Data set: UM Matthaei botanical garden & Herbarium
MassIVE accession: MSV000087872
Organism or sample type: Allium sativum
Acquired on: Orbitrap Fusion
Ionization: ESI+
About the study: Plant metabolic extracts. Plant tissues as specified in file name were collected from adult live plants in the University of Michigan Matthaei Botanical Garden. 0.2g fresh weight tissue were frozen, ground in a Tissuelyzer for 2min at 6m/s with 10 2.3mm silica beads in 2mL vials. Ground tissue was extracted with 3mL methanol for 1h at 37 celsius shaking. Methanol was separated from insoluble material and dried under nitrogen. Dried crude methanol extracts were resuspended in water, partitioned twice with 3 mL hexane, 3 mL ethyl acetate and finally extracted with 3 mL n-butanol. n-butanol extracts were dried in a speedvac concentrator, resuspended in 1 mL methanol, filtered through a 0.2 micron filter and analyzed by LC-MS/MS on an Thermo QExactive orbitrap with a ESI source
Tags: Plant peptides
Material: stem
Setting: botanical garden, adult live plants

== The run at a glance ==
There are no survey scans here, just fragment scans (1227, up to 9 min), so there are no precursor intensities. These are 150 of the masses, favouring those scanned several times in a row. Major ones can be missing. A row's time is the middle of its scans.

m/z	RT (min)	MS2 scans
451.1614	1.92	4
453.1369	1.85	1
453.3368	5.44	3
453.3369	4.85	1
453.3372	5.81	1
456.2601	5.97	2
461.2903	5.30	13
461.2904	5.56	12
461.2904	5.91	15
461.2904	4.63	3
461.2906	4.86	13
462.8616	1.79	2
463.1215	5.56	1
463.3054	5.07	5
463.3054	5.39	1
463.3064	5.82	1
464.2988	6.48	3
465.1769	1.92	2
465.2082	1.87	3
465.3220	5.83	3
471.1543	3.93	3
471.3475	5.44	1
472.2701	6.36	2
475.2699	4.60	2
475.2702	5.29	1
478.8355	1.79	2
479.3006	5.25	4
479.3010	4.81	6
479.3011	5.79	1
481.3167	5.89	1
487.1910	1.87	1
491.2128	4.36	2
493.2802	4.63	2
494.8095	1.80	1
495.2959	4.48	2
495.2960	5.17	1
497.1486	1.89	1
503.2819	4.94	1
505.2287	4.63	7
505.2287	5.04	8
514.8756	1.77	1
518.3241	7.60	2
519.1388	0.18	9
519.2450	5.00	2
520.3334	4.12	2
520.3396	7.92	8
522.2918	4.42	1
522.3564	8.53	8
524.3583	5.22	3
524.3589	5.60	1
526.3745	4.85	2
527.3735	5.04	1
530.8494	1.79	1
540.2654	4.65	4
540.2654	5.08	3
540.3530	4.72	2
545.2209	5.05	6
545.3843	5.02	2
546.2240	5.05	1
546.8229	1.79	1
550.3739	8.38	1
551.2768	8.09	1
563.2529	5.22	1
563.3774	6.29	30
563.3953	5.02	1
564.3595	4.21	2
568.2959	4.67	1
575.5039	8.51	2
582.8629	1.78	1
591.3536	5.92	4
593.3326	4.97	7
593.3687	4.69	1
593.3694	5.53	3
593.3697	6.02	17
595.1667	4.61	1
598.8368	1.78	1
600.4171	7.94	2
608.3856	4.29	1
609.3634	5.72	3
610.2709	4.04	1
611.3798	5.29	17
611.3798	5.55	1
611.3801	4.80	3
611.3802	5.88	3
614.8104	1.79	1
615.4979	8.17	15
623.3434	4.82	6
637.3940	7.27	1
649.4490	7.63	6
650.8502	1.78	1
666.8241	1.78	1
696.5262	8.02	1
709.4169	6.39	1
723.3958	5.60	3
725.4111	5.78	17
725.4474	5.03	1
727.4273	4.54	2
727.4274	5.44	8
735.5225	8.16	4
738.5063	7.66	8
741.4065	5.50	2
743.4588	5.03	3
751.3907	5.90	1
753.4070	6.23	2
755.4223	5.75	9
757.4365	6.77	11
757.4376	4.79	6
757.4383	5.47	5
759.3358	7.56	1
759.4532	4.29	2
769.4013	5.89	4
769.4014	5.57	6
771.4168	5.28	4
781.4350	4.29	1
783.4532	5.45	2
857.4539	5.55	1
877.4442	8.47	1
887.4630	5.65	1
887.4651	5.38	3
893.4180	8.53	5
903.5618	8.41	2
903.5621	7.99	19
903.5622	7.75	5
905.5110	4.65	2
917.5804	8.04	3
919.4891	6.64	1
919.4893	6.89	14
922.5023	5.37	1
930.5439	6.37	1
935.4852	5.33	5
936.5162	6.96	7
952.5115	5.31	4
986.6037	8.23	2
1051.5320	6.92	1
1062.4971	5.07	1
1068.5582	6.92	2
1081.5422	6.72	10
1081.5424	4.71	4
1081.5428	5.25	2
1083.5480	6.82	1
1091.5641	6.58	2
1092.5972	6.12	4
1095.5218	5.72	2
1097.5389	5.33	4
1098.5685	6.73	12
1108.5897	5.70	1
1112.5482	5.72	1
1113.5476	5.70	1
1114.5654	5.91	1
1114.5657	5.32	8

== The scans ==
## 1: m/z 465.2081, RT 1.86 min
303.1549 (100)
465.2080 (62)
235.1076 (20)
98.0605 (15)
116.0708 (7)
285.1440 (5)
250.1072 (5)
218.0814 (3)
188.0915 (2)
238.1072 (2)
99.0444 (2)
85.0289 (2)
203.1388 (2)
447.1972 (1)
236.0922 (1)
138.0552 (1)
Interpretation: Tentatively COC1=C(NC(CCC(N)=O)COC2OC(CO)C(O)C(O)C2O)CC(O)(CO)CC1=O or a related isomer (C19H32N2O11, [M+H]+). Confidence 0.51.
Peak assignments: 98.0605: C5H8NO+; 116.0708: C5H10NO2+; 235.1076: C12H15N2O3+; 250.1072: C13H16NO4+; 285.1440: C13H21N2O5+; 303.1549: C13H23N2O6+; 465.2080: precursor
Structure candidates for C19H32N2O11 [M+H]+, most likely first: COC1=C(NC(CCC(N)=O)COC2OC(CO)C(O)C(O)C2O)CC(O)(CO)CC1=O 38%; COC1=C(NC(CCC(N)=O)COC2C(CO)OC(O)C(O)C2O)CC(O)(CO)CC1=O 18%; COC1=C(NC(CO)CCC(N)=O)CC(CO)(OC2C(CO)OC(O)C(O)C2O)CC1=O 3%; none of these 41%

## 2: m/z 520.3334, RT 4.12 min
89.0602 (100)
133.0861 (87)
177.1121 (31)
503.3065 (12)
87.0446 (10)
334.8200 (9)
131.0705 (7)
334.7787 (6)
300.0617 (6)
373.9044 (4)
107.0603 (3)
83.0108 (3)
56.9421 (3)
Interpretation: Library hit: undecaethylene glycol; C22H46O12; [M+NH4]+; OCCOCCOCCOCCOCCOCCOCCOCCOCCOCCOCCO. Class: Organooxygen compounds.
Peak assignments: 87.0446: C4H7O2+; 89.0602: C4H9O2+ from *CCOCCO; 131.0705: C6H11O3+; 133.0861: C6H13O3+ from *CCOCCOCCO; 177.1121: C8H17O4+ from *CCOCCOCCOCCO; 503.3065: C22H47O12+ loss of NH3

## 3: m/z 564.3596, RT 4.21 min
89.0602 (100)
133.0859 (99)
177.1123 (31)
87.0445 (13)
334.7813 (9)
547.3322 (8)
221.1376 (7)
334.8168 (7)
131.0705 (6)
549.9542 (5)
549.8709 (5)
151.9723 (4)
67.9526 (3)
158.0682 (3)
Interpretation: Level 3: C24H50O13 | [M+NH4]+ | dodecaethylene glycol or isomer | OCCOCCOCCOCCOCCOCCOCCOCCOCCOCCOCCOCCO. Compound class: Organooxygen compounds.
Peak assignments: 87.0445: C4H7O2+; 89.0602: C4H9O2+; 131.0705: C6H11O3+; 133.0859: C6H13O3+; 177.1123: C8H17O4+; 221.1376: C10H21O5+; 547.3322: C24H51O13+ loss of NH3

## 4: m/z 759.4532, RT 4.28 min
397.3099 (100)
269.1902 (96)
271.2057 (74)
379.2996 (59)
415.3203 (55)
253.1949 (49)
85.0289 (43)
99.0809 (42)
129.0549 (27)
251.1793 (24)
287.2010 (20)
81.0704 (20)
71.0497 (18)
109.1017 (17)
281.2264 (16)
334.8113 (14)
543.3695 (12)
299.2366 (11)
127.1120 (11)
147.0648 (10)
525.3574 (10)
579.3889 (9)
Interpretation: Tentatively CC(CO)CCC(O)C(C)C1C(O)CC2C3CC=C4CC(OC5OC(CO)C(O)C(O)C5O)CC(OC5OC(C)C(O)C(O)C5O)C4(C)C3CCC21C or a related isomer (C39H66O14, [M+H]+). Confidence 0.50. Class: Steroids and steroid derivatives.
Peak assignments: 71.0497: C4H7O+; 81.0704: C6H9+; 85.0289: C4H5O2+; 99.0809: C6H11O+; 109.1017: C8H13+; 127.1120: C8H15O+; 129.0549: C6H9O3+; 147.0648: C6H11O4+; 251.1793: C19H23+; 253.1949: C19H25+; 269.1902: C19H25O+; 271.2057: C19H27O+; 281.2264: C21H29+; 287.2010: C19H27O2+; 299.2366: C21H31O+; 379.2996: C27H39O+; 397.3099: C27H41O2+; 415.3203: C27H43O3+; 579.3889: C33H55O8+

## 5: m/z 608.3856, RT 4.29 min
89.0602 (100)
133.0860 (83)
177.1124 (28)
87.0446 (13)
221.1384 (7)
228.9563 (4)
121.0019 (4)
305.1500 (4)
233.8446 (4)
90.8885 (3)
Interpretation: C26H54O14, seen as [M+NH4]+; assigned to HO-PEG13-OH, OCCOCCOCCOCCOCCOCCOCCOCCOCCOCCOCCOCCOCCO. Confidence 0.96. Class: Organooxygen compounds.
Peak assignments: 87.0446: C4H7O2+; 89.0602: C4H9O2+ from *CCOCCO; 133.0860: C6H13O3+ from *CCOCCOCCO; 177.1124: C8H17O4+ from *CCOCCOCCOCCO; 221.1384: C10H21O5+ from *CCOCCOCCOCCOCCO
Structure candidates for C26H54O14 [M+NH4]+, most likely first: HO-PEG13-OH, OCCOCCOCCOCCOCCOCCOCCOCCOCCOCCOCCOCCOCCO 96%; none of these 4%

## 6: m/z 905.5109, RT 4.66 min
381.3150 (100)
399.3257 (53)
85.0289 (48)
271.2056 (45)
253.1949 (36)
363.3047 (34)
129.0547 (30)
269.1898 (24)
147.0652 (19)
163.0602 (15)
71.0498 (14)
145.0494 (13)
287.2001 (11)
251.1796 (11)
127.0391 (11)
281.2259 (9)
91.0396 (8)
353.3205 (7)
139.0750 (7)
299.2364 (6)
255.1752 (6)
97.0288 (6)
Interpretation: Tentatively CC(C)CCC(O)C(C)C1C(OC2OC(CO)C(O)C(O)C2O)CC2C3CC=C4CC(O)CC(OC5OC(CO)C(O)C(O)C5OC5OC(C)C(O)C(O)C5O)C4(C)C3CCC21C or a related isomer (C45H76O18, [M+H]+). Confidence 0.52. Class: Steroids and steroid derivatives.
Peak assignments: 71.0498: C4H7O+; 85.0289: C4H5O2+; 91.0396: C3H7O3+; 97.0288: C5H5O2+; 127.0391: C6H7O3+; 129.0547: C6H9O3+; 139.0750: C8H11O2+; 145.0494: C6H9O4+; 147.0652: C6H11O4+; 163.0602: C6H11O5+; 251.1796: C19H23+; 253.1949: C19H25+; 255.1752: C18H23O+; 269.1898: C19H25O+; 271.2056: C19H27O+; 281.2259: C21H29+; 287.2001: C19H27O2+; 299.2364: C21H31O+; 353.3205: C26H41+; 363.3047: C27H39+; 381.3150: C27H41O+; 399.3257: C27H43O2+

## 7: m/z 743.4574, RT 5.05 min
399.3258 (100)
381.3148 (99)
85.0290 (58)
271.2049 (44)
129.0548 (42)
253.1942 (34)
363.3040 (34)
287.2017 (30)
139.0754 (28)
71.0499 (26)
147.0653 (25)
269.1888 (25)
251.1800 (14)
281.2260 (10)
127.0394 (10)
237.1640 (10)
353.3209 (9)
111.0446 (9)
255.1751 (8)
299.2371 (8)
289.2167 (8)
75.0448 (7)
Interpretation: Tentatively Alliosterol 1-rhamnoside 16-galactoside, CC(C)CCC(O)C(C)C1C(OC2OC(CO)C(O)C(O)C2O)CC2C3CC=C4CC(O)CC(OC5OC(C)C(O)C(O)C5O)C4(C)C3CCC21C or a related isomer (C39H66O13, [M+H]+). Confidence 0.50. Class: Steroids and steroid derivatives.
Peak assignments: 71.0499: C4H7O+; 75.0448: C3H7O2+; 85.0290: C4H5O2+; 111.0446: C6H7O2+; 127.0394: C6H7O3+; 129.0548: C6H9O3+; 139.0754: C8H11O2+; 147.0653: C6H11O4+; 237.1640: C18H21+; 251.1800: C19H23+; 253.1942: C19H25+; 255.1751: C18H23O+; 271.2049: C19H27O+; 281.2260: C21H29+; 287.2017: C19H27O2+; 289.2167: C19H29O2+; 299.2371: C21H31O+; 353.3209: C26H41+; 363.3040: C27H39+; 381.3148: C27H41O+; 399.3258: C27H43O2+

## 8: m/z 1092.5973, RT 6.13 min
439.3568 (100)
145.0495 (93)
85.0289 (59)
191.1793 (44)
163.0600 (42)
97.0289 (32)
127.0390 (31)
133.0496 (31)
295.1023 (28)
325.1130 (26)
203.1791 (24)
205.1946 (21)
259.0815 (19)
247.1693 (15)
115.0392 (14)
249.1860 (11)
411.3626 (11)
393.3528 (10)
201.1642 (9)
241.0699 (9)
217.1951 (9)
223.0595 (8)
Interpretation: Tentatively CC1(C)CCC2(C(=O)OC3OC(CO)C(O)C(O)C3O)CCC3(C)C(=CCC4C5(C)CCC(OC6OC(CO)C(O)C(OC7OC(CO)C(O)C(O)C7OC7OCC(O)C(O)C7O)C6O)C(C)(C)C5CCC43C)C2C1 or a related isomer (C53H86O22, [M+NH4]+). Confidence 0.53. Class: Prenol lipids.
Peak assignments: 85.0289: C4H5O2+; 97.0289: C5H5O2+; 115.0392: C5H7O3+; 127.0390: C6H7O3+; 133.0496: C5H9O4+; 145.0495: C6H9O4+; 163.0600: C6H11O5+; 191.1793: C14H23+; 201.1642: C15H21+; 203.1791: C15H23+; 205.1946: C15H25+; 217.1951: C16H25+; 223.0595: C11H11O5+; 241.0699: C11H13O6+; 247.1693: C16H23O2+; 249.1860: C16H25O2+; 259.0815: C11H15O7+; 295.1023: C11H19O9+; 325.1130: C12H21O10+; 393.3528: C29H45+; 411.3626: C29H47O+; 439.3568: C30H47O2+

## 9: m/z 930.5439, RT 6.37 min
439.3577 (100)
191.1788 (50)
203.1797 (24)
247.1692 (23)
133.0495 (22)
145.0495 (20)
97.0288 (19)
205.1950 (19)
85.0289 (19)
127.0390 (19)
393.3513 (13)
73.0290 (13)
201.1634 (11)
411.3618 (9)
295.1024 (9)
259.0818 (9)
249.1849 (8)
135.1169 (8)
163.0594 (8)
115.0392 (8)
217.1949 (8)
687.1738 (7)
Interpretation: Tentatively CC1(C)CCC2(C(=O)O)CCC3(C)C(=CCC4C5(C)CCC(OC6OC(COC7OCC(O)C(O)C7O)C(O)C(O)C6OC6OC(CO)C(O)C(O)C6O)C(C)(C)C5CCC43C)C2C1 or a related isomer (C47H76O17, [M+NH4]+). Confidence 0.52. Class: Prenol lipids.
Peak assignments: 73.0290: C3H5O2+; 85.0289: C4H5O2+; 97.0288: C5H5O2+; 115.0392: C5H7O3+; 127.0390: C6H7O3+; 133.0495: C5H9O4+; 135.1169: C10H15+; 145.0495: C6H9O4+; 163.0594: C6H11O5+; 191.1788: C14H23+; 201.1634: C15H21+; 203.1797: C15H23+; 205.1950: C15H25+; 217.1949: C16H25+; 247.1692: C16H23O2+; 249.1849: C16H25O2+; 259.0818: C11H15O7+; 295.1024: C11H19O9+; 393.3513: C29H45+; 411.3618: C29H47O+; 439.3577: C30H47O2+

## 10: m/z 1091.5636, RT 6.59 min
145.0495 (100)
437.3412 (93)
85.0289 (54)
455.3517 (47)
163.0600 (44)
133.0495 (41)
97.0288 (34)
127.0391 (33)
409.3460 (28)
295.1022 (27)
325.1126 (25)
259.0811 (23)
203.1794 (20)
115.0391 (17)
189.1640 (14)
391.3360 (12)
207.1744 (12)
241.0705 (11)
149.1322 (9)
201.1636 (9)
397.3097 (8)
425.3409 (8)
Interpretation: Tentatively CC1(C)CCC2(C(=O)OC3OC(COC4OC(CO)C(O)C(O)C4O)C(O)C(O)C3O)CCC3(C)C(=CCC4C5(C)CCC(OC6OC(CO)C(O)C(OC7OCC(O)C(O)C7O)C6O)C(C)(CO)C5CCC43C)C2C1 or a related isomer (C53H86O23, [M+H]+). Confidence 0.53. Class: Prenol lipids.
Peak assignments: 85.0289: C4H5O2+; 97.0288: C5H5O2+; 115.0391: C5H7O3+; 127.0391: C6H7O3+; 133.0495: C5H9O4+; 145.0495: C6H9O4+; 149.1322: C11H17+; 163.0600: C6H11O5+; 189.1640: C14H21+; 201.1636: C15H21+; 203.1794: C15H23+; 207.1744: C14H23O+; 241.0705: C11H13O6+; 259.0811: C11H15O7+; 295.1022: C11H19O9+; 325.1126: C12H21O10+; 391.3360: C29H43+; 397.3097: C27H41O2+; 409.3460: C29H45O+; 425.3409: C29H45O2+; 437.3412: C30H45O2+; 455.3517: C30H47O3+

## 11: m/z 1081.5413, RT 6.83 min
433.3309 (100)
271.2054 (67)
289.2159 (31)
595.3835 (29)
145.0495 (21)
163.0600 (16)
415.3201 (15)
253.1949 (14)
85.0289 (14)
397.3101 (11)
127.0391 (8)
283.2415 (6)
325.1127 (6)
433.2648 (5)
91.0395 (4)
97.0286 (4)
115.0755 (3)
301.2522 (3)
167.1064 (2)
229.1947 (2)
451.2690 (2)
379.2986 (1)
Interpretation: Tentatively CC(CCC1(O)OC2CC3C4CCC5CC(OC6OC(CO)C(OC7OC(CO)C(O)C(O)C7OC7OC(CO)C(O)C(O)C7O)C(O)C6O)C(O)CC5(C)C4CCC3(C)C2C1C)COC1OC(CO)C(O)C(O)C1O or a related isomer (C51H86O25, [M+H-H2O]+). Confidence 0.52. Class: Steroids and steroid derivatives.
Peak assignments: 85.0289: C4H5O2+; 127.0391: C6H7O3+; 145.0495: C6H9O4+; 163.0600: C6H11O5+; 253.1949: C19H25+; 271.2054: C19H27O+; 283.2415: C21H31+; 289.2159: C19H29O2+; 325.1127: C12H21O10+; 397.3101: C27H41O2+; 415.3201: C27H43O3+; 433.3309: C27H45O4+; 595.3835: C33H55O9+

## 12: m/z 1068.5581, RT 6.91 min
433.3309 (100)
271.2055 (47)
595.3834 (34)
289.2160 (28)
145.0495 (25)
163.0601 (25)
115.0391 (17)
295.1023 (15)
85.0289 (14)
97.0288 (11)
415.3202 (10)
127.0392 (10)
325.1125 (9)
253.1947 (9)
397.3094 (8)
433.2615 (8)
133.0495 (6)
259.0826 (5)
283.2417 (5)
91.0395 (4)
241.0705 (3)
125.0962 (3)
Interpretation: Tentatively CC1CCC2(OC1)OC1CC3C4CCC5CC(OC6OC(CO)C(OC7OC(CO)C(OC8OCC(O)C(O)C8O)C(O)C7OC7OC(CO)C(O)C(O)C7O)C(O)C6O)C(O)CC5(C)C4CCC3(C)C1C2C or a related isomer (C50H82O23, [M+NH4]+). Confidence 0.52. Class: Steroids and steroid derivatives.
Peak assignments: 85.0289: C4H5O2+; 91.0395: C3H7O3+; 97.0288: C5H5O2+; 115.0391: C5H7O3+; 127.0392: C6H7O3+; 133.0495: C5H9O4+; 145.0495: C6H9O4+; 163.0601: C6H11O5+; 253.1947: C19H25+; 259.0826: C11H15O7+; 271.2055: C19H27O+; 283.2417: C21H31+; 289.2160: C19H29O2+; 295.1023: C11H19O9+; 325.1125: C12H21O10+; 397.3094: C27H41O2+; 415.3202: C27H43O3+; 433.3309: C27H45O4+; 595.3834: C33H55O9+

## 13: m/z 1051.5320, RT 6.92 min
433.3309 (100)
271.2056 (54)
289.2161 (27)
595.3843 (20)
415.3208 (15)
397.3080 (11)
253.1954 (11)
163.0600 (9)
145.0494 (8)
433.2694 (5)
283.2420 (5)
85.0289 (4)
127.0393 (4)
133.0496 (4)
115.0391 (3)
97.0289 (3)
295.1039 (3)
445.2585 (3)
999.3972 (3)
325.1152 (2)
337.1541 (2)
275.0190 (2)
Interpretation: Comes out with scan 12, and together they fit one molecule, C50H82O23, as [M+NH4]+ there and [M+H]+ here. From this scan alone: Tentatively Gitonin, CC1CCC2(OC1)OC1CC3C4CCC5CC(OC6OC(CO)C(OC7OC(CO)C(O)C(OC8OCC(O)C(O)C8O)C7OC7OC(CO)C(O)C(O)C7O)C(O)C6O)C(O)CC5(C)C4CCC3(C)C1C2C or a related isomer (C50H82O23, [M+H]+). Confidence 0.52. Class: Steroids and steroid derivatives.
Peak assignments: 85.0289: C4H5O2+; 127.0393: C6H7O3+; 145.0494: C6H9O4+; 163.0600: C6H11O5+; 253.1954: C19H25+; 271.2056: C19H27O+; 283.2420: C21H31+; 289.2161: C19H29O2+; 415.3208: C27H43O3+; 433.3309: C27H45O4+; 595.3843: C33H55O9+
Structure candidates for C50H82O23 [M+H]+, most likely first: Gitonin, CC1CCC2(OC1)OC1CC3C4CCC5CC(OC6OC(CO)C(OC7OC(CO)C(O)C(OC8OCC(O)C(O)C8O)C7OC7OC(CO)C(O)C(O)C7O)C(O)C6O)C(O)CC5(C)C4CCC3(C)C1C2C 14%; none of these 86%

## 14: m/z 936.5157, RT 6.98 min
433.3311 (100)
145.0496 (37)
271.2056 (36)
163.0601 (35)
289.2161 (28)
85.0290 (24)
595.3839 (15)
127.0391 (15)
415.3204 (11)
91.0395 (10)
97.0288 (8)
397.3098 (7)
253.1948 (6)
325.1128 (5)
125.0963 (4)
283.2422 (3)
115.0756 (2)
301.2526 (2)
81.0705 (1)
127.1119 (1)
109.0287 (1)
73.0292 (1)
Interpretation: Tentatively CC1CCC2(OC1)OC1CC3C4CCC5CC(OC6OC(CO)C(OC7OC(CO)C(O)C(O)C7OC7OC(CO)C(O)C(O)C7O)C(O)C6O)C(O)CC5(C)C4CCC3(C)C1C2C or a related isomer (C45H74O19, [M+NH4]+). Confidence 0.52. Class: Steroids and steroid derivatives.
Peak assignments: 85.0290: C4H5O2+; 91.0395: C3H7O3+; 97.0288: C5H5O2+; 127.0391: C6H7O3+; 145.0496: C6H9O4+; 163.0601: C6H11O5+; 253.1948: C19H25+; 271.2056: C19H27O+; 289.2161: C19H29O2+; 325.1128: C12H21O10+; 397.3098: C27H41O2+; 415.3204: C27H43O3+; 433.3311: C27H45O4+; 595.3839: C33H55O9+

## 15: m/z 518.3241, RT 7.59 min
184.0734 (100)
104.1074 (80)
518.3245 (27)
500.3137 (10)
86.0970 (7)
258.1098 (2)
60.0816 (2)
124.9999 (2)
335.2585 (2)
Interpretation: Level 3: LPC 18:3 | C26H48NO7P | [M+H]+.
Peak assignments: 86.0970: C5H12N+; 104.1074: C5H14NO+; 184.0734: C5H15NO4P+; 500.3137: C26H47NO6P+ loss of H2O; 518.3245: precursor

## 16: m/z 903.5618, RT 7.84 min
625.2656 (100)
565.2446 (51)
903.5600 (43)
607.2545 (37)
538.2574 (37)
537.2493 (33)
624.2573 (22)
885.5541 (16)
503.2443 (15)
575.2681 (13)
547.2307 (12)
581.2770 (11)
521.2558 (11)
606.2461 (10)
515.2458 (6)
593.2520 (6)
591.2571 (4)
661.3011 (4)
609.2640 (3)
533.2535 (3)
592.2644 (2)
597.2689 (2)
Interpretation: Tentatively C=Cc1c(C)c2cc3nc(c4c5nc(cc6[nH]c(cc1[nH]2)c(C)c6CC)C(C)=C5C(=O)OC4(O)C(=O)OC)C(CCC(=O)OCC=C(C)CCCC(C)CCCC(C)CCCC(C)C)C3C or a related isomer (C55H74N4O7, [M+H]+). Confidence 0.62. Class: Tetrapyrroles and derivatives.
Peak assignments: 537.2493: C32H33N4O4+; 547.2307: C30H33N3O7+•; 565.2446: C33H33N4O5+; 575.2681: C35H35N4O4+; 581.2770: C34H37N4O5+; 593.2520: C37H37O7+; 606.2461: C37H36NO7+; 607.2545: C35H35N4O6+; 624.2573: C35H36N4O7+•; 625.2656: C35H37N4O7+; 885.5541: C55H73N4O6+ loss of H2O; 903.5600: precursor

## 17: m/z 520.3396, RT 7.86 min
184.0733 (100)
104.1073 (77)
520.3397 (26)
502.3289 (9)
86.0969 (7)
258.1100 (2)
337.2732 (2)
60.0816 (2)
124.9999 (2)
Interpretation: Fragments are those of a lysophosphatidylcholine. Mass fits LPC 18:2, C26H50NO7P, as [M+H]+.
Peak assignments: 86.0969: C5H12N+; 104.1073: C5H14NO+; 184.0733: C5H15NO4P+; 502.3289: C26H49NO6P+ loss of H2O; 520.3397: precursor

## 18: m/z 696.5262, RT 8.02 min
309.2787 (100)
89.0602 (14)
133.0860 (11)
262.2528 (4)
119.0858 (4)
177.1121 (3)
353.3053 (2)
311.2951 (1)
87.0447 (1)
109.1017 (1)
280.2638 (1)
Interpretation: Tentatively CCCCCCCCC=CCCCCCCCC(=O)OCCOCCOCCOCCOCCOCCOCCOCCOCCO or a related isomer (C36H70O11, [M+NH4]+). Confidence 0.64. Class: Fatty Acyls.
Peak assignments: 89.0602: C4H9O2+; 133.0860: C6H13O3+; 262.2528: C18H32N+; 309.2787: C20H37O2+

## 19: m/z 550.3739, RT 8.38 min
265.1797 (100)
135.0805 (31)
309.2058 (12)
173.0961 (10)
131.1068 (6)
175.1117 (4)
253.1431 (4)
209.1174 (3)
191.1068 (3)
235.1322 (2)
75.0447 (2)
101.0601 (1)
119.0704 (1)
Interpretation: Tentatively CCCCOCCOCC(O)COc1ccc(C(C)(C)c2ccc(OCC(O)COCCCC)cc2)cc1 (C31H48O7, [M+NH4]+). Confidence 0.65. Class: Benzene and substituted derivatives.
Peak assignments: 131.1068: C7H15O2+; 135.0805: C9H11O+; 173.0961: C12H13O+; 265.1797: C16H25O3+; 309.2058: C18H29O4+
Structure candidates for C31H48O7 [M+NH4]+, most likely first: CCCCOCCOCC(O)COc1ccc(C(C)(C)c2ccc(OCC(O)COCCCC)cc2)cc1 65%; CC(C)COCCOCC(O)COc1ccc(C(C)(C)c2ccc(OCC(O)COCC(C)C)cc2)cc1 (in silico) 3%; none of these 32%

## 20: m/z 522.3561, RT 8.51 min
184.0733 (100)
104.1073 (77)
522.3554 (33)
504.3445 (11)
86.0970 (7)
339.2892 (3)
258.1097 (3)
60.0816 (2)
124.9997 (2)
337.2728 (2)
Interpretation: Level 3: LPC 18:1 | C26H52NO7P | [M+H]+.
Peak assignments: 86.0970: C5H12N+; 104.1073: C5H14NO+; 184.0733: C5H15NO4P+; 504.3445: C26H51NO6P+ loss of H2O; 522.3554: precursor

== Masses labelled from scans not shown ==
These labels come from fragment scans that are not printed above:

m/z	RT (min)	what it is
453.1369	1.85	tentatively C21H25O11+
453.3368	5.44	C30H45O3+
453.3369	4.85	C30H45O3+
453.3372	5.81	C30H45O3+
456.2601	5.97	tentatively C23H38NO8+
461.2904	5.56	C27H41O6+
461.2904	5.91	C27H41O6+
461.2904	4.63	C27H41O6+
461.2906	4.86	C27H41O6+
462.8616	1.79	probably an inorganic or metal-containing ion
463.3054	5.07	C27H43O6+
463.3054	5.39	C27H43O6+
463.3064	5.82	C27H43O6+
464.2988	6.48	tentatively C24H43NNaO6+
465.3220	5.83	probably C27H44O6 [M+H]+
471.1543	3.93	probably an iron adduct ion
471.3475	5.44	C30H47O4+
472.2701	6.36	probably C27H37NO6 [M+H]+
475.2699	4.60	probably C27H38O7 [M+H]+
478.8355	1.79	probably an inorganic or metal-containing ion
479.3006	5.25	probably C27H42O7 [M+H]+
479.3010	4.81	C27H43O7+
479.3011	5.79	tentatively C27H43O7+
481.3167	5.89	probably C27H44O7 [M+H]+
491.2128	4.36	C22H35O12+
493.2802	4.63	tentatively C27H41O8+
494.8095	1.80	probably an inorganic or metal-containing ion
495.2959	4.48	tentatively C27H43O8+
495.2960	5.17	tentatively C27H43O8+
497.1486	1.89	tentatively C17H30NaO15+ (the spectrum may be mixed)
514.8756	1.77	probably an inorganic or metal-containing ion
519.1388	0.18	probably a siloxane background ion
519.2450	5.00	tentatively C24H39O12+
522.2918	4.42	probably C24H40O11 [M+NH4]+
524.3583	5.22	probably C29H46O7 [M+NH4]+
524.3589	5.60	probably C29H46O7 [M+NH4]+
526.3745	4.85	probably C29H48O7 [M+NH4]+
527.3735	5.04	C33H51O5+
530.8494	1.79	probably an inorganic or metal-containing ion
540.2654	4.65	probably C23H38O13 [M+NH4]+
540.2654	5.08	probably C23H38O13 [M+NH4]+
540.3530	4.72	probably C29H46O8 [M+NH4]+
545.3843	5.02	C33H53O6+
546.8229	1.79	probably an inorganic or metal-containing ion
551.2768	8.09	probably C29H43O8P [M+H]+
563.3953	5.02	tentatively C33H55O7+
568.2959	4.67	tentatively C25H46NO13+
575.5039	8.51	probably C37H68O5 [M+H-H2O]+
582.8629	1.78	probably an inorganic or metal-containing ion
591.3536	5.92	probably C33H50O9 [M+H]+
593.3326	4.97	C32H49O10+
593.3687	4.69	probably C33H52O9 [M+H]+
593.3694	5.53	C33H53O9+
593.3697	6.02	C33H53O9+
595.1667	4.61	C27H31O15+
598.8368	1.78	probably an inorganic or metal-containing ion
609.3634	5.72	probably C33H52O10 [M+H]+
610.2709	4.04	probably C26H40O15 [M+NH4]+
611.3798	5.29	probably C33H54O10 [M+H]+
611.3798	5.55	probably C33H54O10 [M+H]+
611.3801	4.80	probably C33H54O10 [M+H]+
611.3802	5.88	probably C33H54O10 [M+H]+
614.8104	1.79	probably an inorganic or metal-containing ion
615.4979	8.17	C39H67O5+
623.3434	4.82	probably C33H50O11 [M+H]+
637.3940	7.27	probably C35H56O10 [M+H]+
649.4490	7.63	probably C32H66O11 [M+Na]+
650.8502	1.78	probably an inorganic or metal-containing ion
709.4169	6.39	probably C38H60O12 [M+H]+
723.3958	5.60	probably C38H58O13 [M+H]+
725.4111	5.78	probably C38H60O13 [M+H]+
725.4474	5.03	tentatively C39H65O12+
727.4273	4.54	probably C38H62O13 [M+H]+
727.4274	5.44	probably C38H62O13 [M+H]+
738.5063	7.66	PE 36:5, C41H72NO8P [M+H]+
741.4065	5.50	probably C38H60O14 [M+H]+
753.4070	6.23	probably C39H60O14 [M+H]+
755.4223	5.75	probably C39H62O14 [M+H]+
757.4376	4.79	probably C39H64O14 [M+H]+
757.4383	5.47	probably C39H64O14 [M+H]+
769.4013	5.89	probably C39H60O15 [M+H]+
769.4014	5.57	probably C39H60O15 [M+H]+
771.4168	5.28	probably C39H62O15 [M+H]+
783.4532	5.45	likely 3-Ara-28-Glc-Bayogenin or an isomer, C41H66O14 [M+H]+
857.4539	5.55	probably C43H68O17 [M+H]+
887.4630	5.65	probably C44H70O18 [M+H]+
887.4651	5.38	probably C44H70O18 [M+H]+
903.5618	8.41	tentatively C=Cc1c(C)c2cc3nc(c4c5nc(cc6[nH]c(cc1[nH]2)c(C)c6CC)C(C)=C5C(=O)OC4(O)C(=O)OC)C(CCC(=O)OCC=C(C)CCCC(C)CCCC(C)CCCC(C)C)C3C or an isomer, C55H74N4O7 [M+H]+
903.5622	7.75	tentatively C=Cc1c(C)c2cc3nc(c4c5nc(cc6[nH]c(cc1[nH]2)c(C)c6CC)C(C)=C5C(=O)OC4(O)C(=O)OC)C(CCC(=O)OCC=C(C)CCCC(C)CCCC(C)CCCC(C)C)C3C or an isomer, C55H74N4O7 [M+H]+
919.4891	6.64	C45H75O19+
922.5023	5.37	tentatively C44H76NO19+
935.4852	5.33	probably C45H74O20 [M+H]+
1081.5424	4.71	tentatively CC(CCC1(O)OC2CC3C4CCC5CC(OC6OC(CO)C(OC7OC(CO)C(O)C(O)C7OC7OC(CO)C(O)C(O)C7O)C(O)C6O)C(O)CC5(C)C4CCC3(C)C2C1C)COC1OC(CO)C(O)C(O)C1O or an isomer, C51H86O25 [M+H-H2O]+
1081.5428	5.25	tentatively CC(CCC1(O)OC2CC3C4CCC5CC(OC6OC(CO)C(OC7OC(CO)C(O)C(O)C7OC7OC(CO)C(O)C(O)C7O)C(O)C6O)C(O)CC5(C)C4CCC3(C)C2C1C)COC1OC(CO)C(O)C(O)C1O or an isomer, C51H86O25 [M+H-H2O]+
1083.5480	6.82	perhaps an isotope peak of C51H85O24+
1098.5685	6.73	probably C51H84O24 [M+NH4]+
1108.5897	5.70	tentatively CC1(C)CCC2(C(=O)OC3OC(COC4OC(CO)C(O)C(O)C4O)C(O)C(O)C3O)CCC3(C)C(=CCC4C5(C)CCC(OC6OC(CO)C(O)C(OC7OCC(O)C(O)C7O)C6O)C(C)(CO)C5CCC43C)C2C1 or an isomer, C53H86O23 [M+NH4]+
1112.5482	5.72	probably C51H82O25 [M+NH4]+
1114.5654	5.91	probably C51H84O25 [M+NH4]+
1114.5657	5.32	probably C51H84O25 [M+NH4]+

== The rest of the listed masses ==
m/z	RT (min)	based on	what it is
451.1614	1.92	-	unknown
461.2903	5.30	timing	probably [M+H-H2O]+ of the molecule that gives 479.3006 (C27H42O7)
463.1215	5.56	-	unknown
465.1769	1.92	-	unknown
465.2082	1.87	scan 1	tentatively COC1=C(NC(CCC(N)=O)COC2OC(CO)C(O)C(O)C2O)CC(O)(CO)CC1=O or an isomer, C19H32N2O11 [M+H]+
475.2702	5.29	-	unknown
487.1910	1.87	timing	probably [M+Na]+ of the molecule that gives 465.2082 (C19H32N2O11)
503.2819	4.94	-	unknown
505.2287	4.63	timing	probably [M+H-H2O]+ of the molecule that gives 540.2654 (C23H38O13)
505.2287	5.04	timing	probably [M+H-H2O]+ of the molecule that gives 540.2654 (C23H38O13)
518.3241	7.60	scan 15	LPC 18:3, C26H48NO7P [M+H]+
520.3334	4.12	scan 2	putatively undecaethylene glycol, C22H46O12 [M+NH4]+, usually a lab contaminant
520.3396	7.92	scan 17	LPC 18:2, C26H50NO7P [M+H]+
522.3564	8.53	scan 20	LPC 18:1, C26H52NO7P [M+H]+
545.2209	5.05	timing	probably [M+Na]+ of the molecule that gives 540.2654 (C23H38O13)
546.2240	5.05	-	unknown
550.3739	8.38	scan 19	tentatively CCCCOCCOCC(O)COc1ccc(C(C)(C)c2ccc(OCC(O)COCCCC)cc2)cc1, C31H48O7 [M+NH4]+, usually a lab contaminant
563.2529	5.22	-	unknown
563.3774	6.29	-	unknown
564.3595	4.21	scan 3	tentatively dodecaethylene glycol or an isomer, C24H50O13 [M+NH4]+, usually a lab contaminant
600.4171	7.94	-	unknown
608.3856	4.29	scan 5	HO-PEG13-OH, C26H54O14 [M+NH4]+, usually a lab contaminant
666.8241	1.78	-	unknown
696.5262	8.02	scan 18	tentatively CCCCCCCCC=CCCCCCCCC(=O)OCCOCCOCCOCCOCCOCCOCCOCCOCCO or an isomer, C36H70O11 [M+NH4]+, usually a lab contaminant
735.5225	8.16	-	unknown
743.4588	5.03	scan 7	tentatively Alliosterol 1-rhamnoside 16-galactoside or an isomer, C39H66O13 [M+H]+
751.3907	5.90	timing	probably [M+H-H2O]+ of the molecule that gives 769.4013 (C39H60O15)
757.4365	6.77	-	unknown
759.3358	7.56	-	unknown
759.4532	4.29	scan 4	tentatively CC(CO)CCC(O)C(C)C1C(O)CC2C3CC=C4CC(OC5OC(CO)C(O)C(O)C5O)CC(OC5OC(C)C(O)C(O)C5O)C4(C)C3CCC21C or an isomer, C39H66O14 [M+H]+
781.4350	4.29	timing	probably [M+Na]+ of the molecule that gives 759.4532 (C39H66O14)
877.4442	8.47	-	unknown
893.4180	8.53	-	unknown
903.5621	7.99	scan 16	tentatively C=Cc1c(C)c2cc3nc(c4c5nc(cc6[nH]c(cc1[nH]2)c(C)c6CC)C(C)=C5C(=O)OC4(O)C(=O)OC)C(CCC(=O)OCC=C(C)CCCC(C)CCCC(C)CCCC(C)C)C3C or an isomer, C55H74N4O7 [M+H]+
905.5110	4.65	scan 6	tentatively CC(C)CCC(O)C(C)C1C(OC2OC(CO)C(O)C(O)C2O)CC2C3CC=C4CC(O)CC(OC5OC(CO)C(O)C(O)C5OC5OC(C)C(O)C(O)C5O)C4(C)C3CCC21C or an isomer, C45H76O18 [M+H]+
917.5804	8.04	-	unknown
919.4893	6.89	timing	probably [M+H]+ of the molecule that gives 936.5162 (C45H74O19)
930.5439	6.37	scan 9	tentatively CC1(C)CCC2(C(=O)O)CCC3(C)C(=CCC4C5(C)CCC(OC6OC(COC7OCC(O)C(O)C7O)C(O)C(O)C6OC6OC(CO)C(O)C(O)C6O)C(C)(C)C5CCC43C)C2C1 or an isomer, C47H76O17 [M+NH4]+
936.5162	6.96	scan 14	tentatively CC1CCC2(OC1)OC1CC3C4CCC5CC(OC6OC(CO)C(OC7OC(CO)C(O)C(O)C7OC7OC(CO)C(O)C(O)C7O)C(O)C6O)C(O)CC5(C)C4CCC3(C)C1C2C or an isomer, C45H74O19 [M+NH4]+
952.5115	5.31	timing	probably [M+NH4]+ of the molecule that gives 935.4852 (C45H74O20)
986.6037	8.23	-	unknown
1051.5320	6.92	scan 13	tentatively Gitonin or an isomer, C50H82O23 [M+H]+
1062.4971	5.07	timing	probably [2M+NH4]+ of the molecule that gives 540.2654 (C23H38O13)
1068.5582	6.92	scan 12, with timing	tentatively CC1CCC2(OC1)OC1CC3C4CCC5CC(OC6OC(CO)C(OC7OC(CO)C(OC8OCC(O)C(O)C8O)C(O)C7OC7OC(CO)C(O)C(O)C7O)C(O)C6O)C(O)CC5(C)C4CCC3(C)C1C2C or an isomer, C50H82O23 [M+NH4]+, though it may just be [M+NH4]+ of the molecule that gives 1051.5320 (tentatively Gitonin or an isomer)
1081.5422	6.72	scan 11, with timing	tentatively CC(CCC1(O)OC2CC3C4CCC5CC(OC6OC(CO)C(OC7OC(CO)C(O)C(O)C7OC7OC(CO)C(O)C(O)C7O)C(O)C6O)C(O)CC5(C)C4CCC3(C)C2C1C)COC1OC(CO)C(O)C(O)C1O or an isomer, C51H86O25 [M+H-H2O]+, though it may just be [M+H]+ of the molecule that gives 1098.5685 (C51H84O24)
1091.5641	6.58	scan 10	tentatively CC1(C)CCC2(C(=O)OC3OC(COC4OC(CO)C(O)C(O)C4O)C(O)C(O)C3O)CCC3(C)C(=CCC4C5(C)CCC(OC6OC(CO)C(O)C(OC7OCC(O)C(O)C7O)C6O)C(C)(CO)C5CCC43C)C2C1 or an isomer, C53H86O23 [M+H]+
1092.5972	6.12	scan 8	tentatively CC1(C)CCC2(C(=O)OC3OC(CO)C(O)C(O)C3O)CCC3(C)C(=CCC4C5(C)CCC(OC6OC(CO)C(O)C(OC7OC(CO)C(O)C(O)C7OC7OCC(O)C(O)C7O)C6O)C(C)(C)C5CCC43C)C2C1 or an isomer, C53H86O22 [M+NH4]+
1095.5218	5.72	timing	probably [M+H]+ of the molecule that gives 1112.5482 (C51H82O25)
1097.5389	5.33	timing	probably [M+H]+ of the molecule that gives 1114.5657 (C51H84O25)
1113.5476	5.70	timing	probably [M+Na]+ of the molecule that gives 1108.5897 (C53H86O23)

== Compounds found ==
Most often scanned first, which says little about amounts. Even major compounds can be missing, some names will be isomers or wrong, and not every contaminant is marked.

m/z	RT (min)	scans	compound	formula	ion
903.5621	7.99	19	tentatively C=Cc1c(C)c2cc3nc(c4c5nc(cc6[nH]c(cc1[nH]2)c(C)c6CC)C(C)=C5C(=O)OC4(O)C(=O)OC)C(CCC(=O)OCC=C(C)CCCC(C)CCCC(C)CCCC(C)C)C3C or an isomer	C55H74N4O7	[M+H]+
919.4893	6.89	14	tentatively CC1CCC2(OC1)OC1CC3C4CCC5CC(OC6OC(CO)C(OC7OC(CO)C(O)C(O)C7OC7OC(CO)C(O)C(O)C7O)C(O)C6O)C(O)CC5(C)C4CCC3(C)C1C2C or an isomer	C45H74O19	probably [M+H]+
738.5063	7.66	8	PE 36:5	C41H72NO8P	[M+H]+
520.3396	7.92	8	LPC 18:2	C26H50NO7P	[M+H]+
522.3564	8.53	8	LPC 18:1	C26H52NO7P	[M+H]+
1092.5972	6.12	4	tentatively CC1(C)CCC2(C(=O)OC3OC(CO)C(O)C(O)C3O)CCC3(C)C(=CCC4C5(C)CCC(OC6OC(CO)C(O)C(OC7OC(CO)C(O)C(O)C7OC7OCC(O)C(O)C7O)C6O)C(C)(C)C5CCC43C)C2C1 or an isomer	C53H86O22	[M+NH4]+
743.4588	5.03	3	tentatively Alliosterol 1-rhamnoside 16-galactoside or an isomer	C39H66O13	[M+H]+
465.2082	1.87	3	tentatively COC1=C(NC(CCC(N)=O)COC2OC(CO)C(O)C(O)C2O)CC(O)(CO)CC1=O or an isomer	C19H32N2O11	[M+H]+
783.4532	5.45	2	likely 3-Ara-28-Glc-Bayogenin or an isomer	C41H66O14	[M+H]+
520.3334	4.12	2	putatively undecaethylene glycol, usually a lab contaminant	C22H46O12	[M+NH4]+
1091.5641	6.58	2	tentatively CC1(C)CCC2(C(=O)OC3OC(COC4OC(CO)C(O)C(O)C4O)C(O)C(O)C3O)CCC3(C)C(=CCC4C5(C)CCC(OC6OC(CO)C(O)C(OC7OCC(O)C(O)C7O)C6O)C(C)(CO)C5CCC43C)C2C1 or an isomer	C53H86O23	[M+H]+
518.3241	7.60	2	LPC 18:3	C26H48NO7P	[M+H]+
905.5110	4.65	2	tentatively CC(C)CCC(O)C(C)C1C(OC2OC(CO)C(O)C(O)C2O)CC2C3CC=C4CC(O)CC(OC5OC(CO)C(O)C(O)C5OC5OC(C)C(O)C(O)C5O)C4(C)C3CCC21C or an isomer	C45H76O18	[M+H]+
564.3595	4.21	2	tentatively dodecaethylene glycol or an isomer, usually a lab contaminant	C24H50O13	[M+NH4]+
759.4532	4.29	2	tentatively CC(CO)CCC(O)C(C)C1C(O)CC2C3CC=C4CC(OC5OC(CO)C(O)C(O)C5O)CC(OC5OC(C)C(O)C(O)C5O)C4(C)C3CCC21C or an isomer	C39H66O14	[M+H]+
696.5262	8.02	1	tentatively CCCCCCCCC=CCCCCCCCC(=O)OCCOCCOCCOCCOCCOCCOCCOCCOCCO or an isomer, usually a lab contaminant	C36H70O11	[M+NH4]+
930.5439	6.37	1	tentatively CC1(C)CCC2(C(=O)O)CCC3(C)C(=CCC4C5(C)CCC(OC6OC(COC7OCC(O)C(O)C7O)C(O)C(O)C6OC6OC(CO)C(O)C(O)C6O)C(C)(C)C5CCC43C)C2C1 or an isomer	C47H76O17	[M+NH4]+
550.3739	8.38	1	tentatively CCCCOCCOCC(O)COc1ccc(C(C)(C)c2ccc(OCC(O)COCCCC)cc2)cc1, usually a lab contaminant	C31H48O7	[M+NH4]+
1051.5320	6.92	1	tentatively Gitonin or an isomer	C50H82O23	[M+H]+
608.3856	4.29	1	HO-PEG13-OH, usually a lab contaminant	C26H54O14	[M+NH4]+